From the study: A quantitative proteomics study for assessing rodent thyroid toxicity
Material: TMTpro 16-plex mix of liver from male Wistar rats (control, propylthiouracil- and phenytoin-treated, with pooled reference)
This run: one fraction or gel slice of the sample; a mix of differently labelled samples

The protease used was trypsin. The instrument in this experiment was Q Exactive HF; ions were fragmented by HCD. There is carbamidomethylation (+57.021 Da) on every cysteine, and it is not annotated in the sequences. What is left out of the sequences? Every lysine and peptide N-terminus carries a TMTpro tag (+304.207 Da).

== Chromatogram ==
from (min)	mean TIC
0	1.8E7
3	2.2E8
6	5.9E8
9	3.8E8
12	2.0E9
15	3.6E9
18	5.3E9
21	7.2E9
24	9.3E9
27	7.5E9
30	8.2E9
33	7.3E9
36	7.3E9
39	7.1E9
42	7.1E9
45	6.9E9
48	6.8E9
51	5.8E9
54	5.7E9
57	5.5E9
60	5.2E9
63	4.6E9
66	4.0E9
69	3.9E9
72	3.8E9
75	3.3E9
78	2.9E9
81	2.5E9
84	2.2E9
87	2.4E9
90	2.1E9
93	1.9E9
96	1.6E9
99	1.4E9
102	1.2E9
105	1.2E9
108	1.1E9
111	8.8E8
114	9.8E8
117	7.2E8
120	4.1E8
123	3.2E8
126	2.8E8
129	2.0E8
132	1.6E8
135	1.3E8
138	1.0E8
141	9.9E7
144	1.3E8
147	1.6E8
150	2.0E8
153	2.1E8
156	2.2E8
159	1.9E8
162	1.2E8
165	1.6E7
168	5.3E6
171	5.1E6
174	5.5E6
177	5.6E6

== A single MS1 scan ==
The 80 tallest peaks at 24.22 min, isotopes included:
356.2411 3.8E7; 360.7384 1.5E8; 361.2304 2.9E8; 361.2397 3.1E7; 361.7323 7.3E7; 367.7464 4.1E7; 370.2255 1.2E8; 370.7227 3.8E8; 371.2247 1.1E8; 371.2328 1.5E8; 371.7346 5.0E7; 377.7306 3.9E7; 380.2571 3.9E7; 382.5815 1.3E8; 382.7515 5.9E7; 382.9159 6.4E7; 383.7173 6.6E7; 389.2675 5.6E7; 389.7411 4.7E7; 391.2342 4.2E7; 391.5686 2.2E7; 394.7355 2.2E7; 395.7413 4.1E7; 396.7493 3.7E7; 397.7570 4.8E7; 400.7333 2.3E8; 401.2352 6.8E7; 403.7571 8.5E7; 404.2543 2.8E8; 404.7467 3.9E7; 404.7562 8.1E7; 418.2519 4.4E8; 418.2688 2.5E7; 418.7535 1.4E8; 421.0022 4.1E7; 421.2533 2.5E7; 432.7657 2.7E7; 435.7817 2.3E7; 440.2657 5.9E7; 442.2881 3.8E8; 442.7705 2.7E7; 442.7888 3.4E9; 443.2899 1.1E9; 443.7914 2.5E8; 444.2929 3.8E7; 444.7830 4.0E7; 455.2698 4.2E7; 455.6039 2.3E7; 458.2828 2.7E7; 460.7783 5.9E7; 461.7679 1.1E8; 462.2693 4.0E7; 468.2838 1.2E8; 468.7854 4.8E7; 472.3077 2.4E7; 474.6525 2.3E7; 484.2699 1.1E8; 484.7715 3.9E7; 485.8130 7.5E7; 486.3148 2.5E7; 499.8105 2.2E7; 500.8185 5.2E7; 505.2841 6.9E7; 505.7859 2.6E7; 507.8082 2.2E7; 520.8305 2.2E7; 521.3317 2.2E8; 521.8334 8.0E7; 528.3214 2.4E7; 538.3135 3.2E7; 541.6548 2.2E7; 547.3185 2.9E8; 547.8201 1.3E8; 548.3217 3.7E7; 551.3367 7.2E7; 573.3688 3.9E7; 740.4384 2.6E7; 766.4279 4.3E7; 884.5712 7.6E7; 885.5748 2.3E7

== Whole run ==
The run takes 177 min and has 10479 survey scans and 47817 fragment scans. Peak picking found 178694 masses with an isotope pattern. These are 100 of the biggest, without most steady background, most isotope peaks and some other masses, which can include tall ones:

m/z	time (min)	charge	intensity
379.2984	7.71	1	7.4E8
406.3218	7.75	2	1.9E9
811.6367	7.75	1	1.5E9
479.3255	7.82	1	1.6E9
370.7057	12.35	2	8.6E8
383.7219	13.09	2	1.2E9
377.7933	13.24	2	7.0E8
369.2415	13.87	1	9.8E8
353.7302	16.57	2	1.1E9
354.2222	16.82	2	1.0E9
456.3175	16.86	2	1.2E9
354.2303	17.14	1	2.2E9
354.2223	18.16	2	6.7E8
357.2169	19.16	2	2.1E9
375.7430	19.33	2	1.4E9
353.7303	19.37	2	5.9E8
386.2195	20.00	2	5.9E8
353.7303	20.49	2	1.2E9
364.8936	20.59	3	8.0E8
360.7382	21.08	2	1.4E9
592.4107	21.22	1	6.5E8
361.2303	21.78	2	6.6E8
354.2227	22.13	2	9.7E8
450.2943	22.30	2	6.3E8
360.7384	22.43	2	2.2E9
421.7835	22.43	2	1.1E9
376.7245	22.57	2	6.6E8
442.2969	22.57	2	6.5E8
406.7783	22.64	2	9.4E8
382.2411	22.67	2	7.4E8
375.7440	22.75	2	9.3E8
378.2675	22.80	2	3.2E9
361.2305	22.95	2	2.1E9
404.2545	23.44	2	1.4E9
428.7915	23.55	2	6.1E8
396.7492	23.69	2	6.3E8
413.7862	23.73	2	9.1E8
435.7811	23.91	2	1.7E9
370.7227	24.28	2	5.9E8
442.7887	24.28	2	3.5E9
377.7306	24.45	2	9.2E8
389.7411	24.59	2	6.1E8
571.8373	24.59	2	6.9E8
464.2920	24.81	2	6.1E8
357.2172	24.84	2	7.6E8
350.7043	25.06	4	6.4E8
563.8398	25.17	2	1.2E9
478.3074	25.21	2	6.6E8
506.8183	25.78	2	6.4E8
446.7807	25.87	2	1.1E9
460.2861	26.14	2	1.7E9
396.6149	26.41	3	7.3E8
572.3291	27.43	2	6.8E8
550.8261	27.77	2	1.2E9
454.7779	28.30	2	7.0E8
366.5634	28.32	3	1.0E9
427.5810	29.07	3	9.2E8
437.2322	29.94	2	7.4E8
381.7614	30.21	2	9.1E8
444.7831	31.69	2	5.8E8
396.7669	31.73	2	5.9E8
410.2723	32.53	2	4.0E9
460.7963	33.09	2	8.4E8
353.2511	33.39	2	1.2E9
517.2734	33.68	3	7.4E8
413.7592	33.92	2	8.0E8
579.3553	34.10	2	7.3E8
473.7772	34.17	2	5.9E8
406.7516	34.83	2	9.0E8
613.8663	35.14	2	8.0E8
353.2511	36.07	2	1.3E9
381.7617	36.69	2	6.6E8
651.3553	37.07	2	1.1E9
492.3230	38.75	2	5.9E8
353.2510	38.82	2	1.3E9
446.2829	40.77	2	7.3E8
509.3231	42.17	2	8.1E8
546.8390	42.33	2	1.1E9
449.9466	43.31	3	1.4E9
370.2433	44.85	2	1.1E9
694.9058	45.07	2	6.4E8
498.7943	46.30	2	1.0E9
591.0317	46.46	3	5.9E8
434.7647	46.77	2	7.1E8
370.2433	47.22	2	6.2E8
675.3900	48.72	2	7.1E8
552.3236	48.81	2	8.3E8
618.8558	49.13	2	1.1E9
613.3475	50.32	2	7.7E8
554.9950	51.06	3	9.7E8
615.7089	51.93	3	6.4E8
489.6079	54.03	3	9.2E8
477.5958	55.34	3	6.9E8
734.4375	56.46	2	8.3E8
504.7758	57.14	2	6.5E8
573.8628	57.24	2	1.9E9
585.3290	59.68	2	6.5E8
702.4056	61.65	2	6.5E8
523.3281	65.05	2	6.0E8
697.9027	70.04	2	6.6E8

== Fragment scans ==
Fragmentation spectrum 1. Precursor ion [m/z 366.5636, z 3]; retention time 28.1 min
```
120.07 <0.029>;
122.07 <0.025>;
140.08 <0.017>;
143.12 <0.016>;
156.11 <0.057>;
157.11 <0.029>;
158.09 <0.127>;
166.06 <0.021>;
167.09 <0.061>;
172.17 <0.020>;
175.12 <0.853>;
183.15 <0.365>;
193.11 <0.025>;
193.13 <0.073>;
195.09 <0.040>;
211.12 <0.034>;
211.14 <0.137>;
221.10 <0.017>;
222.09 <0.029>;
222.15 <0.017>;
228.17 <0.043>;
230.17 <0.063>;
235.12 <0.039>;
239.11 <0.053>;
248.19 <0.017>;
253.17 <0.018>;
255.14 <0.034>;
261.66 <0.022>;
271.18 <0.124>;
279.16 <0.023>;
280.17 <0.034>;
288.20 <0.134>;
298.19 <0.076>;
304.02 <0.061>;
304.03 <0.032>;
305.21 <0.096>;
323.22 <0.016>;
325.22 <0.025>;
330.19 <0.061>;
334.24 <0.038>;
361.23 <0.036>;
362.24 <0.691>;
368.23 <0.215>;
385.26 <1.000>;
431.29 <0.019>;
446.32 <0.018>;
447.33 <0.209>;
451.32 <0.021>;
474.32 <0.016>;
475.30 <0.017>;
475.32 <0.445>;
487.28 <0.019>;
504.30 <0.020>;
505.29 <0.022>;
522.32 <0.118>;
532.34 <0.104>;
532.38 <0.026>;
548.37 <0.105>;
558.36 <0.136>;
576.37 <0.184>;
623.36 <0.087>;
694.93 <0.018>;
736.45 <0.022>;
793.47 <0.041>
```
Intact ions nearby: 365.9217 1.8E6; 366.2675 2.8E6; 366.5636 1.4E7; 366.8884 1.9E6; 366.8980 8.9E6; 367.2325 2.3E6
Peak assignments: 385.26 y3 | 175.12 y1 | 362.24 b1 | 475.32 b2 | 183.15 int PI-CO | 368.23 y3-NH3 | 447.33 a2 | 576.37 b3 | 211.14 int PI | 558.36 b3-H2O | 288.20 y2 | 158.09 y1-NH3 | 271.18 y2-NH3 | 522.32 y4 | 548.37 a3 | 305.21 whole tag | 623.36 y5 | 193.13 y3 2+ | 239.11 int TH | 235.12 int HP | 334.24 a1 | 211.12 int TH-CO | 157.11 y1-H2O | 261.66 y4 2+ | 505.29 y4-NH3 | 736.45 y6 | 504.30 y4-H2O | 221.10 int TH-H2O
Candidate: GLTHPIR - near certain

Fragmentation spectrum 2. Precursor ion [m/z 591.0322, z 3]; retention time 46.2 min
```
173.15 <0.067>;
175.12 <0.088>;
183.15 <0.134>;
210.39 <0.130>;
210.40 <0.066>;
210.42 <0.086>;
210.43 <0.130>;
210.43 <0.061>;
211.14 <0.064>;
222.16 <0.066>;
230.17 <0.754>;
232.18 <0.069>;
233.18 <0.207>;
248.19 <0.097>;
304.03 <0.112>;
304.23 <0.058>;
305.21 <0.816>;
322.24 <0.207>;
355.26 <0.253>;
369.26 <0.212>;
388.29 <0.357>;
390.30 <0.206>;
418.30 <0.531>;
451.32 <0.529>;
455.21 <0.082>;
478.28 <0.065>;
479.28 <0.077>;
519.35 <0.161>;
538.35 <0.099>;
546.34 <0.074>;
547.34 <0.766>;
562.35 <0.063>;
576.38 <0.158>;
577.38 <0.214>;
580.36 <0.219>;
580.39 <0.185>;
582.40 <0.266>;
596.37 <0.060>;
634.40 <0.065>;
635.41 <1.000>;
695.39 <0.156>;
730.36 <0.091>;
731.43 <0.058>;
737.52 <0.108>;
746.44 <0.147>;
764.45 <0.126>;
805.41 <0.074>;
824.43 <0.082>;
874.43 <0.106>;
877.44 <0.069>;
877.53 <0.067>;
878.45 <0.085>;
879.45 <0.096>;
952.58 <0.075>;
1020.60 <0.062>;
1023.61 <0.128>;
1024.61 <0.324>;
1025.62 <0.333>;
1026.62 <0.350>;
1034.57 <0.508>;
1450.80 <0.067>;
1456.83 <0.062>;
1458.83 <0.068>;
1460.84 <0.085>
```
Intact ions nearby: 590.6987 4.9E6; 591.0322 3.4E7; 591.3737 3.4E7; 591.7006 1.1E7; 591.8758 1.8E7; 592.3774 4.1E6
Peak assignments: 305.21 whole tag | 451.32 y1 | 1034.57 y6 | 580.36 y2 | 369.26 b1 2+ | 695.39 y3 | 737.52 b1 | 824.43 y4 | 562.35 y2-H2O | 596.37 b5 2+
Candidate: KPLEDEK - near certain

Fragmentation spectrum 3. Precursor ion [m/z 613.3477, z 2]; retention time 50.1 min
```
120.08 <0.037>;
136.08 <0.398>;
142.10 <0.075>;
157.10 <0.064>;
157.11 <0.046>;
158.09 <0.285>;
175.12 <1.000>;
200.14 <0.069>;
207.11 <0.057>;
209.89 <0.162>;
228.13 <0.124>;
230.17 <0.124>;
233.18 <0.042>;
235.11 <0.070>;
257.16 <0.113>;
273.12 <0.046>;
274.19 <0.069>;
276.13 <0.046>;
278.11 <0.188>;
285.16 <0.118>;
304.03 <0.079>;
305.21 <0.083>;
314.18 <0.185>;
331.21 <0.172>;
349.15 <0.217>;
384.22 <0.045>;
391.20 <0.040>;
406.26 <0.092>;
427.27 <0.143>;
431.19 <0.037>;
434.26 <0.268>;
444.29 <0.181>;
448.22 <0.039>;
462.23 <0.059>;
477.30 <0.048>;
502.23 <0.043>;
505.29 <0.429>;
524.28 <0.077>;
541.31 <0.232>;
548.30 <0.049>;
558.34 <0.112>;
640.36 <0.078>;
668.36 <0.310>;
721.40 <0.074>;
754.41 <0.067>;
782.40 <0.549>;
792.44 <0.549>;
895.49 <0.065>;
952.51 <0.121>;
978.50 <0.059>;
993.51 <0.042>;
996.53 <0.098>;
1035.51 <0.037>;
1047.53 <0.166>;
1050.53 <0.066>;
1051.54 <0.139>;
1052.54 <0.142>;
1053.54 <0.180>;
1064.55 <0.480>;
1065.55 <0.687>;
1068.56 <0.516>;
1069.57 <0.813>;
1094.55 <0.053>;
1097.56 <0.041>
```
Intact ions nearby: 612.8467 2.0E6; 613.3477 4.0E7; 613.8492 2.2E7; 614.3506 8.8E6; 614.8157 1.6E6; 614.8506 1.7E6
Peak assignments: 175.12 y1 | 782.40 b4 | 792.44 y7 | 505.29 b2 | 136.08 imm. Y | 668.36 b3 | 158.09 y1-NH3 | 434.26 b1 | 541.31 y5-NH3 | 349.15 int AYN | 278.11 int YN | 314.18 y3-NH3 | 444.29 y4 | 331.21 y3 | 427.27 y4-NH3 | 228.13 int NL | 952.51 b6 | 285.16 int NLG | 257.16 y2-NH3 | 558.34 y5 | 406.26 a1 | 305.21 whole tag | 640.36 a3 | 721.40 y6 | 235.11 int AY | 200.14 int NL-CO | 274.19 y2 | 754.41 a4 | 895.49 b5 | 157.10 int GV | 462.23 int AYNL | 207.11 int AY-CO | 477.30 a2 | 157.11 y1-H2O | 384.22 int NLGV | 391.20 int YNL | 448.22 int YNLG
Candidate: EAYNLGVR - near certain

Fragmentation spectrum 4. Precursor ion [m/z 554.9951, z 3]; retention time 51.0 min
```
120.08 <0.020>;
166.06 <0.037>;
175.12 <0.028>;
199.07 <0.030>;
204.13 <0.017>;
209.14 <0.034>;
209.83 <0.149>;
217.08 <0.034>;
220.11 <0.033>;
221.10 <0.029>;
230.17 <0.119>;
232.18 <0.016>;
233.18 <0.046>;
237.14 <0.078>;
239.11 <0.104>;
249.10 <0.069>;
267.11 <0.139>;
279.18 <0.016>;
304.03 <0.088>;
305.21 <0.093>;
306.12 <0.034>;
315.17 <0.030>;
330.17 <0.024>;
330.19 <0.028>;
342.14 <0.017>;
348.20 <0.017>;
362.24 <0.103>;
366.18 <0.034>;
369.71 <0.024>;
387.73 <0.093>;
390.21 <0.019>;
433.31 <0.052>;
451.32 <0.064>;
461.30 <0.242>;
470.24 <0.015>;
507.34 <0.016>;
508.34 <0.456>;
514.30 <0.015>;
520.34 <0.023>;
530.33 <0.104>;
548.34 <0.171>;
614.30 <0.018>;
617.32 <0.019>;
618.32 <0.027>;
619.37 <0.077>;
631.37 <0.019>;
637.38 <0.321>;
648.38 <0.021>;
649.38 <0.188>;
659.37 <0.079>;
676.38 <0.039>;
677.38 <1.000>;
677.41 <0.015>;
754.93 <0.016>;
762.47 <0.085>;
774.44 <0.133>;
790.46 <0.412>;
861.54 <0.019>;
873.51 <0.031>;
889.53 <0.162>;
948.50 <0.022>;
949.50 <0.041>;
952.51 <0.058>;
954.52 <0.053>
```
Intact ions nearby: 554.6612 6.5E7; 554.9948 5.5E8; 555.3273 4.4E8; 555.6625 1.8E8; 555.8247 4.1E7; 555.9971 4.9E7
Peak assignments: 677.38 b4 | 508.34 y2 | 790.46 b5 | 637.38 y3 | 461.30 b2 | 649.38 a4 | 548.34 b3 | 889.53 b6 | 267.11 int HE | 774.44 y4 | 239.11 int HE-CO | 530.33 b3-H2O | 362.24 b1 | 387.73 y4 2+ | 305.21 whole tag | 762.47 a5 | 659.37 b4-H2O | 237.14 int VH | 619.37 y3-H2O | 249.10 int HE-H2O | 451.32 y1 | 433.31 a2 | 366.18 int VHE | 209.14 int VH-CO | 217.08 int SE | 873.51 y5 | 199.07 int SE-H2O | 330.17 int SEI | 520.34 a3 | 861.54 a6
Candidate: GVSEIVHEGK - near certain

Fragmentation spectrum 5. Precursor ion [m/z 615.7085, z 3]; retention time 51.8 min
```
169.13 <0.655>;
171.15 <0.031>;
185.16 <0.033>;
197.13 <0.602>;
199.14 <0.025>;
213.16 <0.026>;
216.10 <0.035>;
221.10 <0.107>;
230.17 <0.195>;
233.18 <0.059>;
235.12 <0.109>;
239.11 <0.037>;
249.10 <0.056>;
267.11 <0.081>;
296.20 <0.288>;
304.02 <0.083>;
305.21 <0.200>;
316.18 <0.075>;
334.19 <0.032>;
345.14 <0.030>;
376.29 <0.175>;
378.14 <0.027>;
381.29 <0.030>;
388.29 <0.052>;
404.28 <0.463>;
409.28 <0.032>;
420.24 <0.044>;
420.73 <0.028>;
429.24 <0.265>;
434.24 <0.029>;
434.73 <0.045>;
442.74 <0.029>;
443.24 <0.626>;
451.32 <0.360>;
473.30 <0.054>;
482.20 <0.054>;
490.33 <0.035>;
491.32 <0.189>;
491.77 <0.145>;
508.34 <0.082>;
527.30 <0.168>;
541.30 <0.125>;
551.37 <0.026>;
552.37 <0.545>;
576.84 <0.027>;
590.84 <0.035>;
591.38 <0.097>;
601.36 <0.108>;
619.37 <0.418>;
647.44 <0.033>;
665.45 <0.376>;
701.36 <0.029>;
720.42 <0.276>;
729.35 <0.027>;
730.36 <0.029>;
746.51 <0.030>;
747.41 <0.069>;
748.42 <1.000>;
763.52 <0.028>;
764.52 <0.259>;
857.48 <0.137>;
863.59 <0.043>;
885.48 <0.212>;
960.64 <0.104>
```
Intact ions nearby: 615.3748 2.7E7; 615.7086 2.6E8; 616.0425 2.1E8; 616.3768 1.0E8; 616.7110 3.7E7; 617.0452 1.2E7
Peak assignments: 748.42 b4 | 169.13 int PV-CO | 443.24 b5 2+ | 197.13 int PV | 552.37 y2 | 404.28 b1 | 619.37 b3 | 665.45 y3 | 451.32 y1 | 296.20 int PVV | 720.42 a4 | 764.52 y4 | 885.48 b5 | 305.21 whole tag | 491.32 b2 | 376.29 a1 | 491.77 b6 2+ | 857.48 a5 | 541.30 b7 2+ | 235.12 int HP | 601.36 b3-H2O | 960.64 y6 | 591.38 a3 | 267.11 int EH | 249.10 int EH-H2O | 482.20 int SQEH | 473.30 b2-H2O | 434.73 b5-NH3 2+ | 863.59 y5 | 239.11 int EH-CO | 216.10 int SQ | 590.84 b8 2+ | 185.16 int VL-CO | 647.44 y3-H2O | 334.19 int HPV | 409.28 int PVVL | 171.15 int VV-CO | 746.51 y4-H2O | 345.14 int SQE | 434.24 b5-H2O 2+ | 213.16 int VL | 199.14 int VV
Candidate: VSQEHPVVLTK - near certain

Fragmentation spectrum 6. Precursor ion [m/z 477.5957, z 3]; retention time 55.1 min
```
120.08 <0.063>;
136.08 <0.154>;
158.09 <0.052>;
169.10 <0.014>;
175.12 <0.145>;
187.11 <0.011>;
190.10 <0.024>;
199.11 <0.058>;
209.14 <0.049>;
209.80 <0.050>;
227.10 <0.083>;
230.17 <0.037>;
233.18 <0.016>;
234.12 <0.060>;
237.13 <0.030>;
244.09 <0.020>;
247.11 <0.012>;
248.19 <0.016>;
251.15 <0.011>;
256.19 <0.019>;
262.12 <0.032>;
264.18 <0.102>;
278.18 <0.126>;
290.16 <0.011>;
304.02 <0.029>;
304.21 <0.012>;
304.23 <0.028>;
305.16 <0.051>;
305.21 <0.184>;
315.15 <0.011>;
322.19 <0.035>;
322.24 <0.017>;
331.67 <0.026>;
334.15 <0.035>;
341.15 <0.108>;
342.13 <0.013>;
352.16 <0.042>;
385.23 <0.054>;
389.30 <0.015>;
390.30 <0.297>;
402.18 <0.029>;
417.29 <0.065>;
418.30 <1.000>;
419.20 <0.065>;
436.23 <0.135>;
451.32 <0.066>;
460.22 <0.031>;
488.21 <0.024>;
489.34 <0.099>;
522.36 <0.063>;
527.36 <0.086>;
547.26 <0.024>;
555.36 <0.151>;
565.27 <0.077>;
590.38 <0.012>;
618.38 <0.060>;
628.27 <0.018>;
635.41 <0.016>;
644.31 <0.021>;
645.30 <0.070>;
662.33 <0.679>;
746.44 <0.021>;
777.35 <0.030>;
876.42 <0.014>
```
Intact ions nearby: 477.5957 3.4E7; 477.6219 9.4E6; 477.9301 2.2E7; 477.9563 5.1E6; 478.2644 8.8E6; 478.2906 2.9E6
Peak assignments: 418.30 b1 | 662.33 y5 | 390.30 a1 | 305.21 whole tag | 555.36 b2 | 175.12 y1 | 436.23 y3 | 278.18 b2 2+ | 341.15 int PEN | 527.36 a2 | 227.10 int PE | 565.27 y4 | 645.30 y5-NH3 | 419.20 y3-NH3 | 120.08 imm. F | 234.12 int NF-CO | 199.11 int PE-CO | 385.23 b4 2+ | 158.09 y1-NH3 | 305.16 y2-NH3 | 209.14 int HV-CO | 352.16 int HVD | 322.19 y2 | 262.12 int NF | 777.35 y6 | 237.13 int HV | 331.67 y5 2+ | 547.26 y4-H2O | 488.21 int PENF | 644.31 y5-H2O | 244.09 int EN | 876.42 y7 | 342.13 int DPE
Candidate: LHVDPENFR - near certain

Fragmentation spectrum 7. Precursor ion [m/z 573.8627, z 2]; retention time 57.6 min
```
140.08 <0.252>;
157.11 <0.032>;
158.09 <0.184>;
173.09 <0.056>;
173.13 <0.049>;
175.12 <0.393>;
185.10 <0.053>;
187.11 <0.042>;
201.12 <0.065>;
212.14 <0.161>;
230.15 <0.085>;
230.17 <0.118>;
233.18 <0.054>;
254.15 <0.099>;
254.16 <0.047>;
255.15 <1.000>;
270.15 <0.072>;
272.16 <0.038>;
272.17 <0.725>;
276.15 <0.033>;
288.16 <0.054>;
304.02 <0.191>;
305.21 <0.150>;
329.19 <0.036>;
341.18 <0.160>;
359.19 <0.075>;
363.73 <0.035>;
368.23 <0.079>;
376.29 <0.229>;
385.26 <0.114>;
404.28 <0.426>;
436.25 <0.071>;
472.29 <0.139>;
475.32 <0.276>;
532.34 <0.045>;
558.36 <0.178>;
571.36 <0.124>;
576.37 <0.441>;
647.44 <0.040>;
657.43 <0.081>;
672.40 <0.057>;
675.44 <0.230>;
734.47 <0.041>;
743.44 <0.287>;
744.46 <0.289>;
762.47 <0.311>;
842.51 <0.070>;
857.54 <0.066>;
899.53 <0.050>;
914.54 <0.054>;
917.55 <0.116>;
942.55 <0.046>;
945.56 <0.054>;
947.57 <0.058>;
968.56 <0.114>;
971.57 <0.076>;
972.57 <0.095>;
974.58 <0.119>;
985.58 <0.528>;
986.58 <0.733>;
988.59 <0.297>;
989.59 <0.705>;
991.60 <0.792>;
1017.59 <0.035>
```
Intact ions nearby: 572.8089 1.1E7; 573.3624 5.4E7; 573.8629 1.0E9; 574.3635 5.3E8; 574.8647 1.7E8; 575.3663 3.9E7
Peak assignments: 255.15 y2-NH3 | 272.17 y2 | 576.37 b3 | 404.28 b1 | 175.12 y1 | 762.47 b5 | 744.46 b5-H2O | 743.44 y7 | 475.32 b2 | 675.44 b4 | 376.29 a1 | 158.09 y1-NH3 | 558.36 b3-H2O | 305.21 whole tag | 472.29 y4 | 571.36 y5 | 385.26 y3 | 254.15 int ATV-H2O | 657.43 b4-H2O | 368.23 y3-NH3 | 359.19 int ATVS | 270.15 int TVS-H2O | 857.54 b6-H2O | 201.12 int TV | 672.40 y6 | 173.09 int AT | 288.16 int TVS | 173.13 int TV-CO | 254.16 y2-H2O | 187.11 int VS | 734.47 a5 | 647.44 a4 | 272.16 int ATV | 157.11 y1-H2O
Candidate: VATVSLPR - near certain

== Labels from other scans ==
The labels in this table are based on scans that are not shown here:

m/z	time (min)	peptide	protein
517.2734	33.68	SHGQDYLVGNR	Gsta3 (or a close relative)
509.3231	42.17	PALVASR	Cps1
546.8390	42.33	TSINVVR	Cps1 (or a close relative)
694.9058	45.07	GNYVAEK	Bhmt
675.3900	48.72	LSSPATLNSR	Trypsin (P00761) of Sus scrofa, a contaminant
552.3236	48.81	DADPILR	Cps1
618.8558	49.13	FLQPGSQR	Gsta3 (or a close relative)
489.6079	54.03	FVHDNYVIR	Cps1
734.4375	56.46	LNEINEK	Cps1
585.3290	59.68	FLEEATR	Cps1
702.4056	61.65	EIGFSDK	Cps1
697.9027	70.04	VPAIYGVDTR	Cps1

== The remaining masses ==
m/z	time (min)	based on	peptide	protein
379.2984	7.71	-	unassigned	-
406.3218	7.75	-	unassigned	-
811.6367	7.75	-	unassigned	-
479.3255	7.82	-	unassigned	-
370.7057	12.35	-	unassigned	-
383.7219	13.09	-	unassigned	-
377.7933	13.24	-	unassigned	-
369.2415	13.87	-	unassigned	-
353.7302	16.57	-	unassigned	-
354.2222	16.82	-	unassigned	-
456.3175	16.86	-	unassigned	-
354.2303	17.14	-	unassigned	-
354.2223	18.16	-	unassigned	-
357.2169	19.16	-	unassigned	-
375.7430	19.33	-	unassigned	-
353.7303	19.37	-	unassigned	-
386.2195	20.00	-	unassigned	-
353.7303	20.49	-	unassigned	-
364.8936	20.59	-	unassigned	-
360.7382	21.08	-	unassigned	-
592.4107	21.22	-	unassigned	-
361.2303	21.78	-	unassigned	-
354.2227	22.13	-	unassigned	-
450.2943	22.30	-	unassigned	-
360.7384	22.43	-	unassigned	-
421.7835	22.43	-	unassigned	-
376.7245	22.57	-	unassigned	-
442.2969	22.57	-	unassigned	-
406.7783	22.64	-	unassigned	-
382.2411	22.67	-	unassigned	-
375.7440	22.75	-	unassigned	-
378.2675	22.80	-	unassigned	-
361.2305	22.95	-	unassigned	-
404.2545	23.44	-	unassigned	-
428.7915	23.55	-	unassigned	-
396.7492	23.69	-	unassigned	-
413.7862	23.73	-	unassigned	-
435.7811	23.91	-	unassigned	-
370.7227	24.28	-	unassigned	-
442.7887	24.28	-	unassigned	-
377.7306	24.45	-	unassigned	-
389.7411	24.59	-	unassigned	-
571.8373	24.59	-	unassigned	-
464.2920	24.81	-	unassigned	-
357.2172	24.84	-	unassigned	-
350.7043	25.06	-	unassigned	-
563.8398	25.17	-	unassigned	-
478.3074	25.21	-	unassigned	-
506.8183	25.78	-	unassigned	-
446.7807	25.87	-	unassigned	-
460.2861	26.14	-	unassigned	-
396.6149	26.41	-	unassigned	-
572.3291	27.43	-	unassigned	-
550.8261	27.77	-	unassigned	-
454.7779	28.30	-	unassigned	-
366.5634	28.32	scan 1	GLTHPIR	Gstm1
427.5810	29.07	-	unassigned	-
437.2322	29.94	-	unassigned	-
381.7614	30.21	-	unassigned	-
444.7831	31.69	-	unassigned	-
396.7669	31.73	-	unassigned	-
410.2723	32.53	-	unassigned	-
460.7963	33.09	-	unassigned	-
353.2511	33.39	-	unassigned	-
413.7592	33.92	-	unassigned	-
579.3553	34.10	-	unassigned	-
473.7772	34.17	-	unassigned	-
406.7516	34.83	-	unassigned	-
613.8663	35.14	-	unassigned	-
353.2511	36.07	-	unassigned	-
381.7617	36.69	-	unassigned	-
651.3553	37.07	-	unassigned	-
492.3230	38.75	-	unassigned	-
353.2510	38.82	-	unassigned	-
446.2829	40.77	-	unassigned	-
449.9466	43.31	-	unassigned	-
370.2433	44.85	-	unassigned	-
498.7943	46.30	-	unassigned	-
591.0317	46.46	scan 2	KPLEDEK	Gsta3
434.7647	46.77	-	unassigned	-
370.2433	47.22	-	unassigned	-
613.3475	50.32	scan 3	EAYNLGVR	Bhmt (or a close relative)
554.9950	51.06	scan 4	GVSEIVHEGK	Fabp1
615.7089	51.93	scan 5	VSQEHPVVLTK	Cps1
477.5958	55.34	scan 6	LHVDPENFR	Hbb (or a close relative)
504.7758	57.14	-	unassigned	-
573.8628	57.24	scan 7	VATVSLPR	Trypsin (P00761) of Sus scrofa, a contaminant
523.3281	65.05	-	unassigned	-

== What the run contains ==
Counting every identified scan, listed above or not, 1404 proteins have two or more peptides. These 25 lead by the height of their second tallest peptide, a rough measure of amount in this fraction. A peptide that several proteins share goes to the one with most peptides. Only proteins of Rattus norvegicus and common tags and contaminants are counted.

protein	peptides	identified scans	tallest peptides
Carbamoyl-phosphate synthase [ammonia], mitochondrial (Cps1, P07756)	119	449	1.1E9 9.2E8 8.3E8
Glutathione S-transferase alpha-3 (Gsta3, P04904)	20	78	1.1E9 7.4E8 5.9E8
Trypsin (P00761, Sus scrofa), a common contaminant	17	47	1.9E9 7.1E8 5.9E7
Betaine--homocysteine S-methyltransferase 1 (Bhmt, O09171)	41	123	7.7E8 6.4E8 4.7E8
Argininosuccinate synthase (Ass1, P09034)	32	73	5.8E8 5.5E8 5.2E8
Hemoglobin subunit alpha-1/2 (Hba1, P01946)	16	32	5.6E8 5.1E8 1.8E8
Hemoglobin subunit beta-1 (Hbb, P02091)	22	97	6.9E8 4.6E8 4.1E8
Alcohol dehydrogenase 1 (Adh1, P06757)	25	94	4.6E8 4.4E8 3.6E8
Hydroxymethylglutaryl-CoA synthase, mitochondrial (Hmgcs2, P22791)	31	59	4.5E8 4.3E8 2.0E8
Albumin (Alb, P02770)	49	151	4.6E8 4.1E8 4.1E8
Carbonic anhydrase 3 (Ca3, P14141)	26	62	5.7E8 4.1E8 2.2E8
Glutathione S-transferase Mu 1 (Gstm1, P04905)	18	49	1.0E9 4.0E8 3.3E8
Fatty acid-binding protein, liver (Fabp1, P02692)	8	57	9.7E8 3.4E8 2.0E8
ATP synthase F(1) complex subunit alpha, mitochondrial (Atp5f1a, P15999)	37	81	4.5E8 3.0E8 2.8E8
Elongation factor 1-alpha 1 (Eef1a1, P62630)	26	47	3.5E8 3.0E8 2.0E8
Glutathione S-transferase Mu 2 (Gstm2, P08010)	20	53	4.4E8 2.7E8 1.6E8
Fructose-bisphosphate aldolase B (Aldob, P00884)	25	50	3.1E8 2.7E8 2.6E8
Aldehyde dehydrogenase, mitochondrial (Aldh2, P11884)	37	78	2.7E8 2.6E8 1.9E8
Malate dehydrogenase, mitochondrial (Mdh2, P04636)	20	37	3.1E8 2.6E8 1.5E8
Histone H2B type 1 (Q00715)	5	14	2.9E8 2.6E8 2.1E8
Ribosome-binding protein 1 (Rrbp1, F1M853)	59	83	2.6E8 2.5E8 7.5E7
ADP/ATP translocase 2 (Slc25a5, Q09073)	20	47	3.0E8 2.5E8 1.6E8
Glutamate dehydrogenase 1, mitochondrial (Glud1, P10860)	35	80	2.8E8 2.2E8 2.1E8
Catalase (Cat, P04762)	36	79	3.2E8 1.9E8 1.8E8
Cystathionine gamma-lyase (Cth, P18757)	25	41	2.9E8 1.9E8 1.4E8